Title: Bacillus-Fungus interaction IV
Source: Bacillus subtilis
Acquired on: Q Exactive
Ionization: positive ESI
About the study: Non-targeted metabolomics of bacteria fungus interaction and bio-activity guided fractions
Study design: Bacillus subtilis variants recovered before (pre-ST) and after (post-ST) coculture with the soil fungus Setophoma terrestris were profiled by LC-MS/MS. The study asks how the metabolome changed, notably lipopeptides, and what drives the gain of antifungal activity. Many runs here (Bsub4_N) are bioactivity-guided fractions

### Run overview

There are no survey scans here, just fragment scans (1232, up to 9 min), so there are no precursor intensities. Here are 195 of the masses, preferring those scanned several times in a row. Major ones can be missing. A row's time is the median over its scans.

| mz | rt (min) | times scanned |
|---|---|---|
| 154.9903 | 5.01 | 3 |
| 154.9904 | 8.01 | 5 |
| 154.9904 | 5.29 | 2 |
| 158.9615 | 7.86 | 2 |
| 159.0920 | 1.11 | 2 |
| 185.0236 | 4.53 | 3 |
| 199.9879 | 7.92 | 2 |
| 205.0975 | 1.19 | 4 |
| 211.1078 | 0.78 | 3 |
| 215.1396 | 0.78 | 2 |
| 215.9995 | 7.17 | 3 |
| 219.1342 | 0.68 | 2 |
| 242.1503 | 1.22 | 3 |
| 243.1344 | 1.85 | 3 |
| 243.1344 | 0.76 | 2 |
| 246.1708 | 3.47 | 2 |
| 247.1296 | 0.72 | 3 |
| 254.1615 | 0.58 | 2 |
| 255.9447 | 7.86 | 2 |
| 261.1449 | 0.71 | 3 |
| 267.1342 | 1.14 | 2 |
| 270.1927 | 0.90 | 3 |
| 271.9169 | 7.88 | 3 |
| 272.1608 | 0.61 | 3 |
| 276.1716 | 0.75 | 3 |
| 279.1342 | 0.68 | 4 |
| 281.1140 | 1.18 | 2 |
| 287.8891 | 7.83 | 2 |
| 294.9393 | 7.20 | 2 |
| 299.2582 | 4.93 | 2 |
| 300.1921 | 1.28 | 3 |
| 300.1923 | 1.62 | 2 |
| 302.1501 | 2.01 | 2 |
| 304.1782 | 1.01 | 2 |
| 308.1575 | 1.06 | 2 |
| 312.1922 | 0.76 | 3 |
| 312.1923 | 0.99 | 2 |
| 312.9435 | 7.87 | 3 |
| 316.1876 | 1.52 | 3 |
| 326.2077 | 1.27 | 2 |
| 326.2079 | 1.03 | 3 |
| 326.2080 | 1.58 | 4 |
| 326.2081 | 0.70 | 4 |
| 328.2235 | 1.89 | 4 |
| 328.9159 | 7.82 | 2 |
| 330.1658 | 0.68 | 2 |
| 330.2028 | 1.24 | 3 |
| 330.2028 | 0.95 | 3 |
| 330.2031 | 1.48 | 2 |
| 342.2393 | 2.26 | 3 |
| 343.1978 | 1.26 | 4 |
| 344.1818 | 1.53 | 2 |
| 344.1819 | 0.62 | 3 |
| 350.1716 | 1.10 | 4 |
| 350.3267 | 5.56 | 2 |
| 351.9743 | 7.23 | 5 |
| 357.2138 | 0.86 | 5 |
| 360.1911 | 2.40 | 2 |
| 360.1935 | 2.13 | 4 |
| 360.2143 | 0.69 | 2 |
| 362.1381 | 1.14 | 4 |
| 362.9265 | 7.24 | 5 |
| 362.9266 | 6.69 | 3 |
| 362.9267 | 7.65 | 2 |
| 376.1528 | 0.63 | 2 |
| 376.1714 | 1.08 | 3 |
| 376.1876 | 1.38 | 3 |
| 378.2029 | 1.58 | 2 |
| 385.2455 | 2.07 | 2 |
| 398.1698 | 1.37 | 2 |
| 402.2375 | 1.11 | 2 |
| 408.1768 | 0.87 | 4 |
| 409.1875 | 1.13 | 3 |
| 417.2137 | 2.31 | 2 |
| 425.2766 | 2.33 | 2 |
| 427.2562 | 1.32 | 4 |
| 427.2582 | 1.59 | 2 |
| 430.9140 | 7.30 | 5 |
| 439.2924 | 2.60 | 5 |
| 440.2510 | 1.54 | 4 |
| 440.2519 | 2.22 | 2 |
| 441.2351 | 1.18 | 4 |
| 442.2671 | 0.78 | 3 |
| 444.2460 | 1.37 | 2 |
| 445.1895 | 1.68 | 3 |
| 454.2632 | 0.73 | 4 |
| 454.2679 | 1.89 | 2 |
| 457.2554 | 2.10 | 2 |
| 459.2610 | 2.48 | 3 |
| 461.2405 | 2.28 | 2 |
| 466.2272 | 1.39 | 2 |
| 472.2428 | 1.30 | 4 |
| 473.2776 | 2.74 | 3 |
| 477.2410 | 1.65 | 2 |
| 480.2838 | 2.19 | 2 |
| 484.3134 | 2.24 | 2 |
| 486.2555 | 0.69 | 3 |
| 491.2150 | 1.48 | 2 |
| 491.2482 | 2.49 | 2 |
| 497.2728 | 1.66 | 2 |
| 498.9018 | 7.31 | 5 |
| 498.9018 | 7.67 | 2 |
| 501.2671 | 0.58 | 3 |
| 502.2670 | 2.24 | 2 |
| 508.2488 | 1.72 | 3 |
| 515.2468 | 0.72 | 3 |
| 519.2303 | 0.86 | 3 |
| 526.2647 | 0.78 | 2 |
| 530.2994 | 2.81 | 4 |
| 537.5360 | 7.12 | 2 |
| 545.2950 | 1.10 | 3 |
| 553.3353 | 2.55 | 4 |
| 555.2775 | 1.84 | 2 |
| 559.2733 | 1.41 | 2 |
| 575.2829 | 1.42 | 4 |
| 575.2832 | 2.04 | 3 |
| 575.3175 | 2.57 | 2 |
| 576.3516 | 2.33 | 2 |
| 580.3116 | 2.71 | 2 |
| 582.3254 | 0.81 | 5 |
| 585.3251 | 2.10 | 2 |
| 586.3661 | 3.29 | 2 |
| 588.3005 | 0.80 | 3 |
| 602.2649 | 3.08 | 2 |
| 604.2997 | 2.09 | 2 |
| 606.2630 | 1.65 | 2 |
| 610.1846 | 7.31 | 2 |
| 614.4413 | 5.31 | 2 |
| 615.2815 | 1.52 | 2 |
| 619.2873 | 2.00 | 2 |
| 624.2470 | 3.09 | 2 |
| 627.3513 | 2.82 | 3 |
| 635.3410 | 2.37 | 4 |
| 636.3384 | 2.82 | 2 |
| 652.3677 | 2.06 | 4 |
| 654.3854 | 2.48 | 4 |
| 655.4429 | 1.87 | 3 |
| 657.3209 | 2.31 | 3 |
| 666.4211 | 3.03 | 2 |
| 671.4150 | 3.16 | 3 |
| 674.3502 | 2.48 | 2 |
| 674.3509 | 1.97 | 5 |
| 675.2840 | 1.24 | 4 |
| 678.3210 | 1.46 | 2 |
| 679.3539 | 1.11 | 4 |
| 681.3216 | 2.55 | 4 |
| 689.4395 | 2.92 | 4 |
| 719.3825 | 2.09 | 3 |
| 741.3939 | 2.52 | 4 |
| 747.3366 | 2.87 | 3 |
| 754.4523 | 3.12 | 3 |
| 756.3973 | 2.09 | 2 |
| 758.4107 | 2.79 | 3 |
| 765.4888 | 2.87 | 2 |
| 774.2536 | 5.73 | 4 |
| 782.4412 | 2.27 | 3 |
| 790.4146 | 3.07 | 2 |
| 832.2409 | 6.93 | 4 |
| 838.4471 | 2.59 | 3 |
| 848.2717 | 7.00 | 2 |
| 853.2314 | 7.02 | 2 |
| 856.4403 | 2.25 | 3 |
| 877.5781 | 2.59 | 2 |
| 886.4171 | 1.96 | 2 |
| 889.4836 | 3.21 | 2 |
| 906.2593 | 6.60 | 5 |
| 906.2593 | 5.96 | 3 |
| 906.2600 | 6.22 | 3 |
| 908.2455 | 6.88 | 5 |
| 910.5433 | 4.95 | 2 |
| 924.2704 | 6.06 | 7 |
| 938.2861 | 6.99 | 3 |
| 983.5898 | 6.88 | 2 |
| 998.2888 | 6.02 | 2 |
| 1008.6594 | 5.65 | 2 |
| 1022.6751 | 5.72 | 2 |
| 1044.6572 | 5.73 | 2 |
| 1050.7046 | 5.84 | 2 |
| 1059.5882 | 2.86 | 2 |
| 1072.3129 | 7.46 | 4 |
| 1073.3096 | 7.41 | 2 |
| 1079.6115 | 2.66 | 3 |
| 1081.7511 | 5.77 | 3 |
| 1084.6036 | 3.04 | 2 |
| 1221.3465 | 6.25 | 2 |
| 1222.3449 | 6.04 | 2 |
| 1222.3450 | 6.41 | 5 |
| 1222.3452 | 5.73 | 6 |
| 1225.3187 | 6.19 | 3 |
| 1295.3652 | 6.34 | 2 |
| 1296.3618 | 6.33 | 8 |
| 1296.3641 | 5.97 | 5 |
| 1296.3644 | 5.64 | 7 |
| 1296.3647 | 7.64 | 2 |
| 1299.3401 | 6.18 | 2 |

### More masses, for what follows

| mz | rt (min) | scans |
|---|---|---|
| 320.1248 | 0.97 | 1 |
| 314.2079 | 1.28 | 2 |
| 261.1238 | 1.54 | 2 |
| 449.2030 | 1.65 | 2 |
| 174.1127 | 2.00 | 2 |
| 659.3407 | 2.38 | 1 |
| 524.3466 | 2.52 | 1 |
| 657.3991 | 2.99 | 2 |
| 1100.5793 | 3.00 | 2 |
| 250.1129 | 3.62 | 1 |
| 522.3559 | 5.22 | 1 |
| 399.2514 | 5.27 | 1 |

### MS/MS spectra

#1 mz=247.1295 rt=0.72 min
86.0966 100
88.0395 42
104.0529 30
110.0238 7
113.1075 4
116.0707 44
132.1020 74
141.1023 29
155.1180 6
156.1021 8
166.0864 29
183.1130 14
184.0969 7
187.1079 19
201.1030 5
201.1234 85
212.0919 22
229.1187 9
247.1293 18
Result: Tentative: aspartylleucine (C10H18N2O5, [M+H]+), N(C(=O)C(N)CC(=O)O)C(CC(C)C)C(=O)O, or a close isomer. Belongs to Organic acids and derivatives / Carboxylic acids and derivatives.
Assigned peaks: 247.1293 = C10H19N2O5+ (precursor); 229.1187 = C10H17N2O4+; 212.0919 = C10H14NO4+; 201.1234 = C9H17N2O3+; 187.1079 = C8H15N2O3+; 184.0969 = C9H14NO3+; 183.1130 = C9H15N2O2+; 166.0864 = C9H12NO2+; 156.1021 = C8H14NO2+; 155.1180 = C8H15N2O+; 141.1023 = C7H13N2O+; 132.1020 = C6H14NO2+; 116.0707 = C5H10NO2+; 113.1075 = C6H13N2+; 110.0238 = C5H4NO2+; 88.0395 = C3H6NO2+; 86.0966 = C5H12N+

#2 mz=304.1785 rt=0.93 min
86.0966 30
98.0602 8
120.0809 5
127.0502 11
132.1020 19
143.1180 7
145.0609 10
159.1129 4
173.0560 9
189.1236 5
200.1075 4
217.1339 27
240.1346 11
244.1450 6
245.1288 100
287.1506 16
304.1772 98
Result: Likely N=C(N)NCCCC1NC(=O)C(Cc2ccccc2)NC1=O or a close isomer (C15H21N5O2, [M+H]+). Likely class: Carboxylic acids and derivatives.
Assigned peaks: 304.1772 = C15H22N5O2+ (precursor); 287.1506 = C15H19N4O2+; 245.1288 = C14H17N2O2+; 244.1450 = C14H18N3O+; 217.1339 = C13H17N2O+; 200.1075 = C13H14NO+; 159.1129 = C7H15N2O2+; 143.1180 = C7H15N2O+; 132.1020 = C6H14NO2+; 127.0502 = C5H7N2O2+; 120.0809 = C8H10N+; 98.0602 = C5H8NO+; 86.0966 = C5H12N+

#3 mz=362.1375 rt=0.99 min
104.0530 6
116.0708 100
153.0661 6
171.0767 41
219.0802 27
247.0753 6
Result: Tentatively Asp-Met-Pro, CSCCC(NC(=O)C(N)CC(=O)O)C(=O)N1CCCC1C(=O)O or a related isomer (C14H23N3O6S, [M+H]+). Likely class: Carboxylic acids and derivatives.
Assigned peaks: 247.0753 = C9H15N2O4S+; 219.0802 = C8H15N2O3S+; 171.0767 = C7H11N2O3+; 153.0661 = C7H9N2O2+; 116.0708 = C5H10NO2+; 104.0530 = C4H10NS+
Possible structures for C14H23N3O6S [M+H]+ (probability): Asp-Met-Pro, CSCCC(NC(=O)C(N)CC(=O)O)C(=O)N1CCCC1C(=O)O, p=0.41; Met-Asp-Pro, CSCCC(N)C(=O)NC(CC(=O)O)C(=O)N1CCCC1C(=O)O, p=0.04; other, p=0.55

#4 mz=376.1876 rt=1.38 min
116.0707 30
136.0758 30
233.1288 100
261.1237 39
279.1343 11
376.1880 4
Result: Likely Pro-Tyr-Pro, O=C(NC(Cc1ccc(O)cc1)C(=O)N1CCCC1C(=O)O)C1CCCN1 or a close isomer (C19H25N3O5, [M+H]+).
Assigned peaks: 376.1880 = C19H26N3O5+ (precursor); 279.1343 = C14H19N2O4+; 261.1237 = C14H17N2O3+; 233.1288 = C13H17N2O2+; 136.0758 = C8H10NO+; 116.0707 = C5H10NO2+

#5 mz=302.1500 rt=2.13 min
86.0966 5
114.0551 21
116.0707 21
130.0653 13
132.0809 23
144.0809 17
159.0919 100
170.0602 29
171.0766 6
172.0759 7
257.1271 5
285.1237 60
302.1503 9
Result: C16H19N3O3, [M+H]+: trp-pro or an isomer (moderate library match). NC(Cc1c[nH]c2ccccc12)C(=O)N1CCCC1C(=O)O.
Assigned peaks: 302.1503 = C16H20N3O3+ (precursor); 285.1237 = C16H17N2O3+; 170.0602 = C11H8NO+; 159.0919 = C10H11N2+; 144.0809 = C10H10N+; 132.0809 = C9H10N+

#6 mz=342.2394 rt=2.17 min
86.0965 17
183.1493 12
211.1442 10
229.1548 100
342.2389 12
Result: diprotin A, C17H31N3O4, [M+H]+, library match (level 2). SMILES CCC(C)C(N)C(=O)N1CCCC1C(=O)NC(C(=O)O)C(C)CC No standard was run, so an isomer is possible. Class: Carboxylic acids and derivatives.
Assigned peaks: 342.2389 = C17H32N3O4+ (precursor); 229.1548 = C11H21N2O3+; 211.1442 = C11H19N2O2+; 183.1493 = C10H19N2O+; 86.0965 = C5H12N+

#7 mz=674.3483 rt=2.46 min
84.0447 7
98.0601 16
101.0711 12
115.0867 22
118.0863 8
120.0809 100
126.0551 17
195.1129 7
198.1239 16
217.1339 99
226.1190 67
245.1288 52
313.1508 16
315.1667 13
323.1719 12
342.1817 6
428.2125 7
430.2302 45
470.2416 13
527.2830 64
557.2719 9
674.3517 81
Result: Likely CC(C)C(NC(=O)C(CO)NC(=O)C(CCC(N)=O)NC(=O)C1CCCN1C(=O)C1CCCN1C(=O)C(N)Cc1ccccc1)C(=O)O or a close isomer (C32H47N7O9, [M+H]+). Likely class: Polypeptides.
Assigned peaks: 674.3517 = C32H48N7O9+ (precursor); 557.2719 = C27H37N6O7+; 527.2830 = C23H39N6O8+; 430.2302 = C18H32N5O7+; 342.1817 = C19H24N3O3+; 245.1288 = C14H17N2O2+; 226.1190 = C10H16N3O3+; 217.1339 = C13H17N2O+; 198.1239 = C9H16N3O2+; 195.1129 = C10H15N2O2+; 126.0551 = C6H8NO2+; 120.0809 = C8H10N+; 118.0863 = C5H12NO2+; 115.0867 = C5H11N2O+; 101.0711 = C4H9N2O+; 98.0601 = C5H8NO+; 84.0447 = C4H6NO+

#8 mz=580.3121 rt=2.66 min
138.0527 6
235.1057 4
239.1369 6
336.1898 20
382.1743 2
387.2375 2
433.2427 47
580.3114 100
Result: Likely CC(C)C(N)C(=O)NC(C(=O)N1CCCC1C(=O)N1CCCC1C(=O)NC(Cc1ccccc1)C(=O)O)C(C)C or a close isomer (C29H43N5O6, [M+Na]+). Likely class: Polypeptides.
Assigned peaks: 580.3114 = C29H43N5NaO6+ (precursor); 433.2427 = C20H34N4NaO5+; 239.1369 = C10H20N2NaO3+; 235.1057 = C10H16N2NaO3+; 138.0527 = C5H9NNaO2+

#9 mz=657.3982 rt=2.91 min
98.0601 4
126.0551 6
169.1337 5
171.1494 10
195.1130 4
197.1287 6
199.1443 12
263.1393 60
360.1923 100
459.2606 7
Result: Likely CC(C)C(N)C(=O)NC(C(=O)NC(C(=O)N1CCCC1C(=O)N1CCCC1C(=O)NC(Cc1ccccc1)C(=O)O)C(C)C)C(C)C or a close isomer (C34H52N6O7, [M+H]+). Likely class: Polypeptides.
Assigned peaks: 459.2606 = C24H35N4O5+; 360.1923 = C19H26N3O4+; 263.1393 = C14H19N2O3+; 199.1443 = C10H19N2O2+; 197.1287 = C10H17N2O2+; 195.1130 = C10H15N2O2+; 171.1494 = C9H19N2O+; 169.1337 = C9H17N2O+; 126.0551 = C6H8NO2+; 98.0601 = C5H8NO+

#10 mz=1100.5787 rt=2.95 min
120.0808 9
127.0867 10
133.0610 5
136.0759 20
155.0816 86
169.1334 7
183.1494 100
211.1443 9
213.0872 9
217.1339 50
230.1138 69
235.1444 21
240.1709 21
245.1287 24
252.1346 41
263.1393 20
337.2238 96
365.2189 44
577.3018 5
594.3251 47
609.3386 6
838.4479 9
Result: Tentatively CCC(C)C(NC(=O)C1CCCN1C(=O)CNC(=O)C1CCCN1C(=O)C(Cc1ccccc1)NC(=O)C1CCCN1C(=O)C(Cc1ccc(O)cc1)NC(=O)C(N)C(C)C)C(=O)N1CCCC1C(=O)NC(CC(N)=O)C(=O)O or a related isomer (C55H77N11O13, [M+H]+). Likely class: Carboxylic acids and derivatives.
Assigned peaks: 263.1393 = C14H19N2O3+; 252.1346 = C12H18N3O3+; 245.1287 = C14H17N2O2+; 240.1709 = C12H22N3O2+; 235.1444 = C13H19N2O2+; 230.1138 = C9H16N3O4+; 217.1339 = C13H17N2O+; 213.0872 = C9H13N2O4+; 211.1443 = C11H19N2O2+; 183.1494 = C10H19N2O+; 169.1334 = C9H17N2O+; 155.0816 = C7H11N2O2+; 136.0759 = C8H10NO+; 133.0610 = C4H9N2O3+; 127.0867 = C6H11N2O+; 120.0808 = C8H10N+
Possible structures for C55H77N11O13 [M+H]+ (probability): CCC(C)C(NC(=O)C1CCCN1C(=O)CNC(=O)C1CCCN1C(=O)C(Cc1ccccc1)NC(=O)C1CCCN1C(=O)C(Cc1ccc(O)cc1)NC(=O)C(N)C(C)C)C(=O)N1CCCC1C(=O)NC(CC(N)=O)C(=O)O, p=0.20; other, p=0.80

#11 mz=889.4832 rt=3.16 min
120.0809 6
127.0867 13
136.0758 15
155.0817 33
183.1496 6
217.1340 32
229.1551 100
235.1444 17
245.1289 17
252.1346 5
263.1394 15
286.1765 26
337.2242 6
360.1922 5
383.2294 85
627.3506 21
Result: Tentatively CCC(C)C(NC(=O)C1CCCN1C(=O)CNC(=O)C1CCCN1C(=O)C(Cc1ccccc1)NC(=O)C1CCCN1C(=O)C(Cc1ccc(O)cc1)NC(=O)C(N)C(C)C)C(=O)O or a related isomer (C46H64N8O10, [M+H]+). Likely class: Carboxylic acids and derivatives.
Assigned peaks: 263.1394 = C14H19N2O3+; 252.1346 = C12H18N3O3+; 245.1289 = C14H17N2O2+; 235.1444 = C13H19N2O2+; 229.1551 = C11H21N2O3+; 217.1340 = C13H17N2O+; 183.1496 = C10H19N2O+; 155.0817 = C7H11N2O2+; 136.0758 = C8H10NO+; 127.0867 = C6H11N2O+; 120.0809 = C8H10N+
Possible structures for C46H64N8O10 [M+H]+ (probability): CCC(C)C(NC(=O)C1CCCN1C(=O)CNC(=O)C1CCCN1C(=O)C(Cc1ccccc1)NC(=O)C1CCCN1C(=O)C(Cc1ccc(O)cc1)NC(=O)C(N)C(C)C)C(=O)O, p=0.37; CCC(C)C(NC(=O)C1CCCN1C(=O)CNC(=O)C1CCCN1C(=O)C(Cc1ccccc1)NC(=O)C1CCCN1C(=O)C(NC(=O)C(N)Cc1ccc(O)cc1)C(C)C)C(=O)O (in silico), p=0.03; other, p=0.60

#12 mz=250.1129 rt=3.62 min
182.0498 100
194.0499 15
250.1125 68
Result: Tentatively N-(3-methylbut-2-enyl)-2-methylsulfanyl-7H-purin-6-amine, CSc1nc(NCC=C(C)C)c2[nH]cnc2n1 (C11H15N5S, [M+H]+).
Assigned peaks: 250.1125 = C11H16N5S+ (precursor); 194.0499 = C7H8N5S+; 182.0498 = C6H8N5S+
Possible structures for C11H15N5S [M+H]+ (probability): N-(3-methylbut-2-enyl)-2-methylsulfanyl-7H-purin-6-amine, CSc1nc(NCC=C(C)C)c2[nH]cnc2n1, p=0.61; other, p=0.39

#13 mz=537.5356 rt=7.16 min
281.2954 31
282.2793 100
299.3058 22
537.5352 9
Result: Likely N-[2-(hexadecanoylamino)ethyl]hexadecanamide, CCCCCCCCCCCCCCCC(=O)NCCNC(=O)CCCCCCCCCCCCCCC or a close isomer (C34H68N2O2, [M+H]+). Likely class: Fatty Acyls.
Assigned peaks: 537.5352 = C34H69N2O2+ (precursor); 299.3058 = C18H39N2O+; 282.2793 = C18H36NO+; 281.2954 = C18H37N2+

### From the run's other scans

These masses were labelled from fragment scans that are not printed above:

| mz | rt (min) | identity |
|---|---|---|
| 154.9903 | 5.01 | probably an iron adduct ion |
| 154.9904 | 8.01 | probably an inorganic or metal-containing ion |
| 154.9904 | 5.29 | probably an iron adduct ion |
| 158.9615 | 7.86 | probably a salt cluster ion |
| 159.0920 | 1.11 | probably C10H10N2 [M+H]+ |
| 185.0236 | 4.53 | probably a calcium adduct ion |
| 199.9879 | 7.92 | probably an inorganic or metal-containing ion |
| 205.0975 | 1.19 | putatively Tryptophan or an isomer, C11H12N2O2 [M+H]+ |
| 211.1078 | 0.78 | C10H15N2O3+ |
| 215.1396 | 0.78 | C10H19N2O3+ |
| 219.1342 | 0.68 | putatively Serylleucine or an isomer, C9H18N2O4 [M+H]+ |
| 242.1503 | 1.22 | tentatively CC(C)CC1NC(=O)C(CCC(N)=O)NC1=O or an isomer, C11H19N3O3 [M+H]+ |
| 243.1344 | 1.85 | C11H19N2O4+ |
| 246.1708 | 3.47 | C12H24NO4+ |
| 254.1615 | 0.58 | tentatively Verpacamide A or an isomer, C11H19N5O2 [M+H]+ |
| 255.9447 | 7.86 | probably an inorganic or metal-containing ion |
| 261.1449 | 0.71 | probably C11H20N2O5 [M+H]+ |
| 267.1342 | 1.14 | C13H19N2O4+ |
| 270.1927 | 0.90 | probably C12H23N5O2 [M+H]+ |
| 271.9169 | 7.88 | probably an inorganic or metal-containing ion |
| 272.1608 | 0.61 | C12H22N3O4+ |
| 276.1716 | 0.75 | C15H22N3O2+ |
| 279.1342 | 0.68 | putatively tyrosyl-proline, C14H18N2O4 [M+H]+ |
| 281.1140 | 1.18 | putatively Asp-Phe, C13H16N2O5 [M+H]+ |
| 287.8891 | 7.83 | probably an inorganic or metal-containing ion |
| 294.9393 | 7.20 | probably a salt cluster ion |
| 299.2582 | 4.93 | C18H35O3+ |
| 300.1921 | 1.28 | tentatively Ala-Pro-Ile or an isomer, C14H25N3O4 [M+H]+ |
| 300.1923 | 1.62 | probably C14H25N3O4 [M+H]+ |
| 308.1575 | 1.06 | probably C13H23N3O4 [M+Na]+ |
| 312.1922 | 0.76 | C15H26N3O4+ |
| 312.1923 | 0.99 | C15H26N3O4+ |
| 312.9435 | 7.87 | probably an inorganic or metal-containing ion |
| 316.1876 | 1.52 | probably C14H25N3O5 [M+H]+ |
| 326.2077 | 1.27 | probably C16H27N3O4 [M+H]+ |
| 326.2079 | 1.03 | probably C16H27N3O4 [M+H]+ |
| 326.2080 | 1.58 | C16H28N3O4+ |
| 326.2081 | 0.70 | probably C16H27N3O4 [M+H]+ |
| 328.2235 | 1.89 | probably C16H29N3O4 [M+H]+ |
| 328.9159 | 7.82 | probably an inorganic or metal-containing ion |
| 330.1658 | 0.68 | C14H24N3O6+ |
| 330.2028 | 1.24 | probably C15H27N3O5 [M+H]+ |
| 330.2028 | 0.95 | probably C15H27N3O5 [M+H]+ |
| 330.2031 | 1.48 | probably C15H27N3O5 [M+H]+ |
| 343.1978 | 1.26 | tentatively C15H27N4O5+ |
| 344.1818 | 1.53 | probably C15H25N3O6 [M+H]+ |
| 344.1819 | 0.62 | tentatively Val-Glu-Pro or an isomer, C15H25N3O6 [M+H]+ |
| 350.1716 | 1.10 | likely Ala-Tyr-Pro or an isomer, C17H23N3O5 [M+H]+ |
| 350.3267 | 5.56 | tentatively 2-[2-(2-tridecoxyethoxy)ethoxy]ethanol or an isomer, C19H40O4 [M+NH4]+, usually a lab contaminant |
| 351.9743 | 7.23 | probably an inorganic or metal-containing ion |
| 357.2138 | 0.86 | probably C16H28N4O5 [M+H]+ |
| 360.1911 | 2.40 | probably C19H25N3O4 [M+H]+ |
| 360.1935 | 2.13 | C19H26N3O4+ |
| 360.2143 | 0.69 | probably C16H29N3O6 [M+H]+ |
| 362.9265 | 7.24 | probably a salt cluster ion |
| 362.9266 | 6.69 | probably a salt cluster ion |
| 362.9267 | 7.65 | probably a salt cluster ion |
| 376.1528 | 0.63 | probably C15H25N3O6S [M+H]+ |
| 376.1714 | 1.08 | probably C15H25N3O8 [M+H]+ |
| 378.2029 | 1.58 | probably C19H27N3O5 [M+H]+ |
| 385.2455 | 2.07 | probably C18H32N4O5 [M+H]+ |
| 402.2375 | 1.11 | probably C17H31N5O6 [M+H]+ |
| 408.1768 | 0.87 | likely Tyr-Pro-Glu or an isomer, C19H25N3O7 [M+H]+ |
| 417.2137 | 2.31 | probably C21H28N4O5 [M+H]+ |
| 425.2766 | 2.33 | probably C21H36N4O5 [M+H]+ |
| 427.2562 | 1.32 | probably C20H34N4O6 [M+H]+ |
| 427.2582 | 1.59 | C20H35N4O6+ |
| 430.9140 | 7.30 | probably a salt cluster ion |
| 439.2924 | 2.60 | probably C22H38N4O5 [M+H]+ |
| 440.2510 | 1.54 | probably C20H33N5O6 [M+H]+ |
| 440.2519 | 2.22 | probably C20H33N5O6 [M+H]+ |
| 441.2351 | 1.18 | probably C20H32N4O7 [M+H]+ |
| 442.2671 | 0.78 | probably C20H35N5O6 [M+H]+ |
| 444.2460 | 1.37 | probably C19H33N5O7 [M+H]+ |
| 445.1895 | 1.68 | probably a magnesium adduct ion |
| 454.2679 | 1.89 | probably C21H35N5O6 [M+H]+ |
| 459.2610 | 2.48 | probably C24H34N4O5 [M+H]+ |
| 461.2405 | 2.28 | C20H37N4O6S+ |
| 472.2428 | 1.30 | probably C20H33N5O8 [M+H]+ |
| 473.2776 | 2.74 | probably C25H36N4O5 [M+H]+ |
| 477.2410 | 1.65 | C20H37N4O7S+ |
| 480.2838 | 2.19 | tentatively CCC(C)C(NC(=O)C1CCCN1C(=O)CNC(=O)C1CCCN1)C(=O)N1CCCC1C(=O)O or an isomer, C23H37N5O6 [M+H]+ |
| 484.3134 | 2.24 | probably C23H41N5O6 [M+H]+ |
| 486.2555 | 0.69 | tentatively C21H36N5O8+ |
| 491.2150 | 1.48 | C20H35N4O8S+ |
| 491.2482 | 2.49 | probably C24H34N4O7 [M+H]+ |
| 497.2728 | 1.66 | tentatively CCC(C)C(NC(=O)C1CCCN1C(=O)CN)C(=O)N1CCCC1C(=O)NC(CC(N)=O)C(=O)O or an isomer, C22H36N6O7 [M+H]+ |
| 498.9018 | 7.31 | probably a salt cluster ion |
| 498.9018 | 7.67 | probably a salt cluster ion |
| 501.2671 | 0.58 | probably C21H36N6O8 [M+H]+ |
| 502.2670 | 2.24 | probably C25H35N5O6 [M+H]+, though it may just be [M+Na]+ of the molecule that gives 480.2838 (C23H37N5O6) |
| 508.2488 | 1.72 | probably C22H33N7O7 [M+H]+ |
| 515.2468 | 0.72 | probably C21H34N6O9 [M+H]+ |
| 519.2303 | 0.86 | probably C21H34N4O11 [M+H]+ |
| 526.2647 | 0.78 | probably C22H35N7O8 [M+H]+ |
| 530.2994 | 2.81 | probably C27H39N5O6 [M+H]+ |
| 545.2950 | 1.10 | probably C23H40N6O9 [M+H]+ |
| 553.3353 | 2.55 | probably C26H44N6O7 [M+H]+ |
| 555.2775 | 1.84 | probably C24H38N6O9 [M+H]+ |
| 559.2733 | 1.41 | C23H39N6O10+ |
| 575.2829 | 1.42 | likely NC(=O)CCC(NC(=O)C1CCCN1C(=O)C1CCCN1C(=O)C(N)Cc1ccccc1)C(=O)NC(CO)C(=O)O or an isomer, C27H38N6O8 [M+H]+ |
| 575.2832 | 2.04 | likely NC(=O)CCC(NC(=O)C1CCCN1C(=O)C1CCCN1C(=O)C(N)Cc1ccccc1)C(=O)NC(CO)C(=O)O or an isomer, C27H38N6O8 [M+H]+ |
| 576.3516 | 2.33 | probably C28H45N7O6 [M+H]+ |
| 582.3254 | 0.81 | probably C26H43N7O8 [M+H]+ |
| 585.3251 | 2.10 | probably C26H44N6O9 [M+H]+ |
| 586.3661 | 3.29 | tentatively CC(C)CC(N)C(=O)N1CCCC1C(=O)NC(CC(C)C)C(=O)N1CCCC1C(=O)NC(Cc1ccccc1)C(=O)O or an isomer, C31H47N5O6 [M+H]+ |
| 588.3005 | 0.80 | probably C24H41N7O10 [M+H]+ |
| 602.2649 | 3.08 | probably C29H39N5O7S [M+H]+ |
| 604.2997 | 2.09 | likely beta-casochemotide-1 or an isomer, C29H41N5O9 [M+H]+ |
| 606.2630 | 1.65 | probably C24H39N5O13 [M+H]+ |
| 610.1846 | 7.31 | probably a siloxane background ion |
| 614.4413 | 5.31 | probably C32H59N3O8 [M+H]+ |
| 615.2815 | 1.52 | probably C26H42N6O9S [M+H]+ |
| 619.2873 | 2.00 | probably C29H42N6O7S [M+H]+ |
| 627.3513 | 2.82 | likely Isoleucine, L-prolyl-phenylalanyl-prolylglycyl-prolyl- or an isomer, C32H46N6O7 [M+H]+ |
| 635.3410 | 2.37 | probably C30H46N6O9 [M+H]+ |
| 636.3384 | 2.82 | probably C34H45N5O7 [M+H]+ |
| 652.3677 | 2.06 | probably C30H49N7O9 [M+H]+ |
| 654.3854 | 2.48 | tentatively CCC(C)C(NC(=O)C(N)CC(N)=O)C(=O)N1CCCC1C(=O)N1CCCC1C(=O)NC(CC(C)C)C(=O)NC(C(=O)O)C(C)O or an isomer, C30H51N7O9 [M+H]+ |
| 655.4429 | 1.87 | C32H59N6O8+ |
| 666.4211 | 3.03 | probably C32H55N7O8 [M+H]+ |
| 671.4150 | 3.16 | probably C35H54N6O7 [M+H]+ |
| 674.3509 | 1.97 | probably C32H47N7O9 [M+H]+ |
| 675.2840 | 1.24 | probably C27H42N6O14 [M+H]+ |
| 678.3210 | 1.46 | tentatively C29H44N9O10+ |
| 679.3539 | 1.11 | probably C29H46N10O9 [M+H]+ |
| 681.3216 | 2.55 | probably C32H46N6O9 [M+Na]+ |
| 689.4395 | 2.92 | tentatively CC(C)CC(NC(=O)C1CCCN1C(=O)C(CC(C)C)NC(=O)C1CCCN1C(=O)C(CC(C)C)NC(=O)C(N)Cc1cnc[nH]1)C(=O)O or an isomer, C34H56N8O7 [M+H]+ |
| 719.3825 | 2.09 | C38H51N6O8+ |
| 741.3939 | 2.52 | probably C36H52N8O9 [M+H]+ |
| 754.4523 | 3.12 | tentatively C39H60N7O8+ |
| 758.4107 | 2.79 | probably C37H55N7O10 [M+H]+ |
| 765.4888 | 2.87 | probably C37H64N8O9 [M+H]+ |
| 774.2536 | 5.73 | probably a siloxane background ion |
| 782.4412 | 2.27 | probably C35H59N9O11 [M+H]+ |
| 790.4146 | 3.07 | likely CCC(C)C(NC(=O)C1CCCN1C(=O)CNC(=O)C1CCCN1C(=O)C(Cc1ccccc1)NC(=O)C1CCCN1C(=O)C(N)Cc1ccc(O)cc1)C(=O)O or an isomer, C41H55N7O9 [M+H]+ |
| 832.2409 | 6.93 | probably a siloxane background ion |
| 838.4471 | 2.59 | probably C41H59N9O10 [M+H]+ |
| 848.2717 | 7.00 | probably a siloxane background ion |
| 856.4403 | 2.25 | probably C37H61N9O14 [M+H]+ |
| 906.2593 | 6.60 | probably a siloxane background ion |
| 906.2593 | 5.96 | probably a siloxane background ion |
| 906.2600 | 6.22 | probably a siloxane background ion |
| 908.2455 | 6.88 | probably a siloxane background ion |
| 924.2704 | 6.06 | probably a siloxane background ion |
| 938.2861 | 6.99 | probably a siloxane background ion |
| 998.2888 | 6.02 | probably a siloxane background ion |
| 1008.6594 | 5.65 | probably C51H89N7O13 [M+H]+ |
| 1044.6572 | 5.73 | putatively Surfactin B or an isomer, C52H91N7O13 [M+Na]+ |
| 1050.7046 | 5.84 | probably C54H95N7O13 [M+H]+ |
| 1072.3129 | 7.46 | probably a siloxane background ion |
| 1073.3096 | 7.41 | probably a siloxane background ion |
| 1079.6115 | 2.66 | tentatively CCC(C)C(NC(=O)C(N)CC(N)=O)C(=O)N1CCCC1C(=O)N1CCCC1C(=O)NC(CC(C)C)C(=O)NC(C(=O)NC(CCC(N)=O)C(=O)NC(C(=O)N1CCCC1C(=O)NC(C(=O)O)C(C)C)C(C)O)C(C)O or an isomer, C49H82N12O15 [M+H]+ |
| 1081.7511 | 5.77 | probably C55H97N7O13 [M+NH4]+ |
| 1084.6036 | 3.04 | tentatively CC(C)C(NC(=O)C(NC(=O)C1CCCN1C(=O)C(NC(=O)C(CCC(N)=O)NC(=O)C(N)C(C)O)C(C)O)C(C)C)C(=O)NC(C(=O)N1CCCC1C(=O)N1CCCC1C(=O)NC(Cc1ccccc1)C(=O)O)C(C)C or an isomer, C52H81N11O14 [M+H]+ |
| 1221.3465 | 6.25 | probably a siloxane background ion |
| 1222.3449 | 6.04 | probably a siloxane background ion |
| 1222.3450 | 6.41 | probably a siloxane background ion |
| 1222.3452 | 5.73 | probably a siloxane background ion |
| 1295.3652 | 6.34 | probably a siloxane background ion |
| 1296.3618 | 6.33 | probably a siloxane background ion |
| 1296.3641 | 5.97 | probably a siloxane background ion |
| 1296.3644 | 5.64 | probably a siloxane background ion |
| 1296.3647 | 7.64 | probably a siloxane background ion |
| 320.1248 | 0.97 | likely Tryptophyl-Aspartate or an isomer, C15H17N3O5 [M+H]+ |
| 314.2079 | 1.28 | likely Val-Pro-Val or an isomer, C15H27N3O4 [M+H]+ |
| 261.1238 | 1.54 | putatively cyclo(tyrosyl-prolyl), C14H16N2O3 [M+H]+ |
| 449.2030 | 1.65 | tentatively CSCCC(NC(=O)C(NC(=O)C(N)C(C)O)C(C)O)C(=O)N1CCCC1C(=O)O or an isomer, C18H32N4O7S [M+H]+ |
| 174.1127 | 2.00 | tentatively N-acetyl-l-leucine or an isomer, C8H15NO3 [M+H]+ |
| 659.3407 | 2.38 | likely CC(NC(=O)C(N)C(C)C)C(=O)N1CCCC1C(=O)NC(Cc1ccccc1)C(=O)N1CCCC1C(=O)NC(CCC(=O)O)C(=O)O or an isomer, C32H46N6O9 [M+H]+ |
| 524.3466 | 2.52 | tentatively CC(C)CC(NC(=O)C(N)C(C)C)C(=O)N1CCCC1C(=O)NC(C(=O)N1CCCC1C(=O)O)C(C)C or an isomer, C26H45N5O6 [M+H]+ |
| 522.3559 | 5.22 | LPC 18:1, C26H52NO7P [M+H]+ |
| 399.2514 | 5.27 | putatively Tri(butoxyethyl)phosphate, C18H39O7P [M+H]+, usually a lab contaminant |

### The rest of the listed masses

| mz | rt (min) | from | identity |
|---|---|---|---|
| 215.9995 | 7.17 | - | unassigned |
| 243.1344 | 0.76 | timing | probably [M+H-H2O]+ of the molecule that gives 261.1449 (C11H20N2O5) |
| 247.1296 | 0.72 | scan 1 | tentatively aspartylleucine or an isomer, C10H18N2O5 [M+H]+ |
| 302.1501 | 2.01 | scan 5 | tentatively trp-pro or an isomer, C16H19N3O3 [M+H]+ |
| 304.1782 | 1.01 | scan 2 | likely N=C(N)NCCCC1NC(=O)C(Cc2ccccc2)NC1=O or an isomer, C15H21N5O2 [M+H]+ |
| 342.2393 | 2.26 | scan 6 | putatively diprotin A or an isomer, C17H31N3O4 [M+H]+ |
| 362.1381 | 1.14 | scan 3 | tentatively Asp-Met-Pro or an isomer, C14H23N3O6S [M+H]+ |
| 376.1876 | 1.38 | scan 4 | likely Pro-Tyr-Pro or an isomer, C19H25N3O5 [M+H]+ |
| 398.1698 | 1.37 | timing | probably [M+Na]+ of the molecule that gives 376.1876 (likely Pro-Tyr-Pro or an isomer) |
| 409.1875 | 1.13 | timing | probably [2M+H]+ of the molecule that gives 205.0975 (putatively Tryptophan or an isomer) |
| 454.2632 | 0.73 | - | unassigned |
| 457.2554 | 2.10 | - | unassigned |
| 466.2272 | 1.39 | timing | probably [M+Na]+ of the molecule that gives 444.2460 (C19H33N5O7) |
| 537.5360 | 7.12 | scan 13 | likely N-[2-(hexadecanoylamino)ethyl]hexadecanamide or an isomer, C34H68N2O2 [M+H]+, usually a lab contaminant |
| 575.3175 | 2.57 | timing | probably [M+Na]+ of the molecule that gives 553.3353 (C26H44N6O7) |
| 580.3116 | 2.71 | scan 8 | likely CC(C)C(N)C(=O)NC(C(=O)N1CCCC1C(=O)N1CCCC1C(=O)NC(Cc1ccccc1)C(=O)O)C(C)C or an isomer, C29H43N5O6 [M+Na]+ |
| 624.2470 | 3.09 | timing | probably [M+Na]+ of the molecule that gives 602.2649 (C29H39N5O7S) |
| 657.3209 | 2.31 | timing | probably [M+Na]+ of the molecule that gives 635.3410 (C30H46N6O9) |
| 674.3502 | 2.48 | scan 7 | likely CC(C)C(NC(=O)C(CO)NC(=O)C(CCC(N)=O)NC(=O)C1CCCN1C(=O)C1CCCN1C(=O)C(N)Cc1ccccc1)C(=O)O or an isomer, C32H47N7O9 [M+H]+ |
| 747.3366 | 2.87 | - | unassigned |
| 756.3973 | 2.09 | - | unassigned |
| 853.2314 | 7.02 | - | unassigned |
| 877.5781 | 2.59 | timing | probably [2M+H]+ of the molecule that gives 439.2924 (C22H38N4O5) |
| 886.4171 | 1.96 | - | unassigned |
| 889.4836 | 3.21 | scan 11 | tentatively CCC(C)C(NC(=O)C1CCCN1C(=O)CNC(=O)C1CCCN1C(=O)C(Cc1ccccc1)NC(=O)C1CCCN1C(=O)C(Cc1ccc(O)cc1)NC(=O)C(N)C(C)C)C(=O)O or an isomer, C46H64N8O10 [M+H]+ |
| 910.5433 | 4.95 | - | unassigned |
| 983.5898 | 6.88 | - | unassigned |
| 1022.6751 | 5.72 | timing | probably [M+H]+ of the molecule that gives 1044.6572 (putatively Surfactin B or an isomer) |
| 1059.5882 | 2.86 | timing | probably [2M+H]+ of the molecule that gives 530.2994 (C27H39N5O6) |
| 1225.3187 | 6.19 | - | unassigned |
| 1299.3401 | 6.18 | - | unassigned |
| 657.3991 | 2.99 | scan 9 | likely CC(C)C(N)C(=O)NC(C(=O)NC(C(=O)N1CCCC1C(=O)N1CCCC1C(=O)NC(Cc1ccccc1)C(=O)O)C(C)C)C(C)C or an isomer, C34H52N6O7 [M+H]+ |
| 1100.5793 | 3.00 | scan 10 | tentatively CCC(C)C(NC(=O)C1CCCN1C(=O)CNC(=O)C1CCCN1C(=O)C(Cc1ccccc1)NC(=O)C1CCCN1C(=O)C(Cc1ccc(O)cc1)NC(=O)C(N)C(C)C)C(=O)N1CCCC1C(=O)NC(CC(N)=O)C(=O)O or an isomer, C55H77N11O13 [M+H]+ |
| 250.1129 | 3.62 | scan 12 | tentatively N-(3-methylbut-2-enyl)-2-methylsulfanyl-7H-purin-6-amine, C11H15N5S [M+H]+ |

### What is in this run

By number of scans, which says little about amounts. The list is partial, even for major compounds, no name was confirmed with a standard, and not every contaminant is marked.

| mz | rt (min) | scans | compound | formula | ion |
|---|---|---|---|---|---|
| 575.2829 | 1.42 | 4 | likely NC(=O)CCC(NC(=O)C1CCCN1C(=O)C1CCCN1C(=O)C(N)Cc1ccccc1)C(=O)NC(CO)C(=O)O or an isomer | C27H38N6O8 | [M+H]+ |
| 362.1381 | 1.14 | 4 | tentatively Asp-Met-Pro or an isomer | C14H23N3O6S | [M+H]+ |
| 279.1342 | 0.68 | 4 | putatively tyrosyl-proline | C14H18N2O4 | [M+H]+ |
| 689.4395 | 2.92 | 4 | tentatively CC(C)CC(NC(=O)C1CCCN1C(=O)C(CC(C)C)NC(=O)C1CCCN1C(=O)C(CC(C)C)NC(=O)C(N)Cc1cnc[nH]1)C(=O)O or an isomer | C34H56N8O7 | [M+H]+ |
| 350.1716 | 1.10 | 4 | likely Ala-Tyr-Pro or an isomer | C17H23N3O5 | [M+H]+ |
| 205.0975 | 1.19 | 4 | putatively Tryptophan or an isomer | C11H12N2O2 | [M+H]+ |
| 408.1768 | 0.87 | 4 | likely Tyr-Pro-Glu or an isomer | C19H25N3O7 | [M+H]+ |
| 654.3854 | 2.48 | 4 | tentatively CCC(C)C(NC(=O)C(N)CC(N)=O)C(=O)N1CCCC1C(=O)N1CCCC1C(=O)NC(CC(C)C)C(=O)NC(C(=O)O)C(C)O or an isomer | C30H51N7O9 | [M+H]+ |
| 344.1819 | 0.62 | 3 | tentatively Val-Glu-Pro or an isomer | C15H25N3O6 | [M+H]+ |
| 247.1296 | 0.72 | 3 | tentatively aspartylleucine or an isomer | C10H18N2O5 | [M+H]+ |
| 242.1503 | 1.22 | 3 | tentatively CC(C)CC1NC(=O)C(CCC(N)=O)NC1=O or an isomer | C11H19N3O3 | [M+H]+ |
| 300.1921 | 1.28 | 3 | tentatively Ala-Pro-Ile or an isomer | C14H25N3O4 | [M+H]+ |
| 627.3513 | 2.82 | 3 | likely Isoleucine, L-prolyl-phenylalanyl-prolylglycyl-prolyl- or an isomer | C32H46N6O7 | [M+H]+ |
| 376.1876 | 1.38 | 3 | likely Pro-Tyr-Pro or an isomer | C19H25N3O5 | [M+H]+ |
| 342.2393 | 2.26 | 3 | putatively diprotin A or an isomer | C17H31N3O4 | [M+H]+ |
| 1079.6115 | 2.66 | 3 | tentatively CCC(C)C(NC(=O)C(N)CC(N)=O)C(=O)N1CCCC1C(=O)N1CCCC1C(=O)NC(CC(C)C)C(=O)NC(C(=O)NC(CCC(N)=O)C(=O)NC(C(=O)N1CCCC1C(=O)NC(C(=O)O)C(C)C)C(C)O)C(C)O or an isomer | C49H82N12O15 | [M+H]+ |
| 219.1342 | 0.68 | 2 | putatively Serylleucine or an isomer | C9H18N2O4 | [M+H]+ |
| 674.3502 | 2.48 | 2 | likely CC(C)C(NC(=O)C(CO)NC(=O)C(CCC(N)=O)NC(=O)C1CCCN1C(=O)C1CCCN1C(=O)C(N)Cc1ccccc1)C(=O)O or an isomer | C32H47N7O9 | [M+H]+ |
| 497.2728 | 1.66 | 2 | tentatively CCC(C)C(NC(=O)C1CCCN1C(=O)CN)C(=O)N1CCCC1C(=O)NC(CC(N)=O)C(=O)O or an isomer | C22H36N6O7 | [M+H]+ |
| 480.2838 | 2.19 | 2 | tentatively CCC(C)C(NC(=O)C1CCCN1C(=O)CNC(=O)C1CCCN1)C(=O)N1CCCC1C(=O)O or an isomer | C23H37N5O6 | [M+H]+ |
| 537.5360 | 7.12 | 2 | likely N-[2-(hexadecanoylamino)ethyl]hexadecanamide or an isomer, usually a lab contaminant | C34H68N2O2 | [M+H]+ |
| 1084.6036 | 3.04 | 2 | tentatively CC(C)C(NC(=O)C(NC(=O)C1CCCN1C(=O)C(NC(=O)C(CCC(N)=O)NC(=O)C(N)C(C)O)C(C)O)C(C)C)C(=O)NC(C(=O)N1CCCC1C(=O)N1CCCC1C(=O)NC(Cc1ccccc1)C(=O)O)C(C)C or an isomer | C52H81N11O14 | [M+H]+ |
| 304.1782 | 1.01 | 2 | likely N=C(N)NCCCC1NC(=O)C(Cc2ccccc2)NC1=O or an isomer | C15H21N5O2 | [M+H]+ |
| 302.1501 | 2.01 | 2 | tentatively trp-pro or an isomer | C16H19N3O3 | [M+H]+ |
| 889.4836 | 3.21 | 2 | tentatively CCC(C)C(NC(=O)C1CCCN1C(=O)CNC(=O)C1CCCN1C(=O)C(Cc1ccccc1)NC(=O)C1CCCN1C(=O)C(Cc1ccc(O)cc1)NC(=O)C(N)C(C)C)C(=O)O or an isomer | C46H64N8O10 | [M+H]+ |
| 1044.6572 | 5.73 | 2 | putatively Surfactin B or an isomer | C52H91N7O13 | [M+Na]+ |
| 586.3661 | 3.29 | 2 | tentatively CC(C)CC(N)C(=O)N1CCCC1C(=O)NC(CC(C)C)C(=O)N1CCCC1C(=O)NC(Cc1ccccc1)C(=O)O or an isomer | C31H47N5O6 | [M+H]+ |
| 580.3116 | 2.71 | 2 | likely CC(C)C(N)C(=O)NC(C(=O)N1CCCC1C(=O)N1CCCC1C(=O)NC(Cc1ccccc1)C(=O)O)C(C)C or an isomer | C29H43N5O6 | [M+Na]+ |
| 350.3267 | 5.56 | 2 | tentatively 2-[2-(2-tridecoxyethoxy)ethoxy]ethanol or an isomer, usually a lab contaminant | C19H40O4 | [M+NH4]+ |
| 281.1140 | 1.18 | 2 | putatively Asp-Phe | C13H16N2O5 | [M+H]+ |
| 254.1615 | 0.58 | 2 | tentatively Verpacamide A or an isomer | C11H19N5O2 | [M+H]+ |
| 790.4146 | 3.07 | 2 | likely CCC(C)C(NC(=O)C1CCCN1C(=O)CNC(=O)C1CCCN1C(=O)C(Cc1ccccc1)NC(=O)C1CCCN1C(=O)C(N)Cc1ccc(O)cc1)C(=O)O or an isomer | C41H55N7O9 | [M+H]+ |
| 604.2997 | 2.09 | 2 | likely beta-casochemotide-1 or an isomer | C29H41N5O9 | [M+H]+ |
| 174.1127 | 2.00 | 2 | tentatively N-acetyl-l-leucine or an isomer | C8H15NO3 | [M+H]+ |
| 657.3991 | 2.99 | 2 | likely CC(C)C(N)C(=O)NC(C(=O)NC(C(=O)N1CCCC1C(=O)N1CCCC1C(=O)NC(Cc1ccccc1)C(=O)O)C(C)C)C(C)C or an isomer | C34H52N6O7 | [M+H]+ |
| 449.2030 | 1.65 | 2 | tentatively CSCCC(NC(=O)C(NC(=O)C(N)C(C)O)C(C)O)C(=O)N1CCCC1C(=O)O or an isomer | C18H32N4O7S | [M+H]+ |
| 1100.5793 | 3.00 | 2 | tentatively CCC(C)C(NC(=O)C1CCCN1C(=O)CNC(=O)C1CCCN1C(=O)C(Cc1ccccc1)NC(=O)C1CCCN1C(=O)C(Cc1ccc(O)cc1)NC(=O)C(N)C(C)C)C(=O)N1CCCC1C(=O)NC(CC(N)=O)C(=O)O or an isomer | C55H77N11O13 | [M+H]+ |
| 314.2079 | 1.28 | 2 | likely Val-Pro-Val or an isomer | C15H27N3O4 | [M+H]+ |
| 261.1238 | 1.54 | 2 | putatively cyclo(tyrosyl-prolyl) | C14H16N2O3 | [M+H]+ |
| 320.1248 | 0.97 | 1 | likely Tryptophyl-Aspartate or an isomer | C15H17N3O5 | [M+H]+ |
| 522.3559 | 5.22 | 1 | LPC 18:1 | C26H52NO7P | [M+H]+ |
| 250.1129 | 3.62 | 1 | tentatively N-(3-methylbut-2-enyl)-2-methylsulfanyl-7H-purin-6-amine | C11H15N5S | [M+H]+ |
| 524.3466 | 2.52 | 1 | tentatively CC(C)CC(NC(=O)C(N)C(C)C)C(=O)N1CCCC1C(=O)NC(C(=O)N1CCCC1C(=O)O)C(C)C or an isomer | C26H45N5O6 | [M+H]+ |
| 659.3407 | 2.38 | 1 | likely CC(NC(=O)C(N)C(C)C)C(=O)N1CCCC1C(=O)NC(Cc1ccccc1)C(=O)N1CCCC1C(=O)NC(CCC(=O)O)C(=O)O or an isomer | C32H46N6O9 | [M+H]+ |
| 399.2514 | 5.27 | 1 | putatively Tri(butoxyethyl)phosphate, usually a lab contaminant | C18H39O7P | [M+H]+ |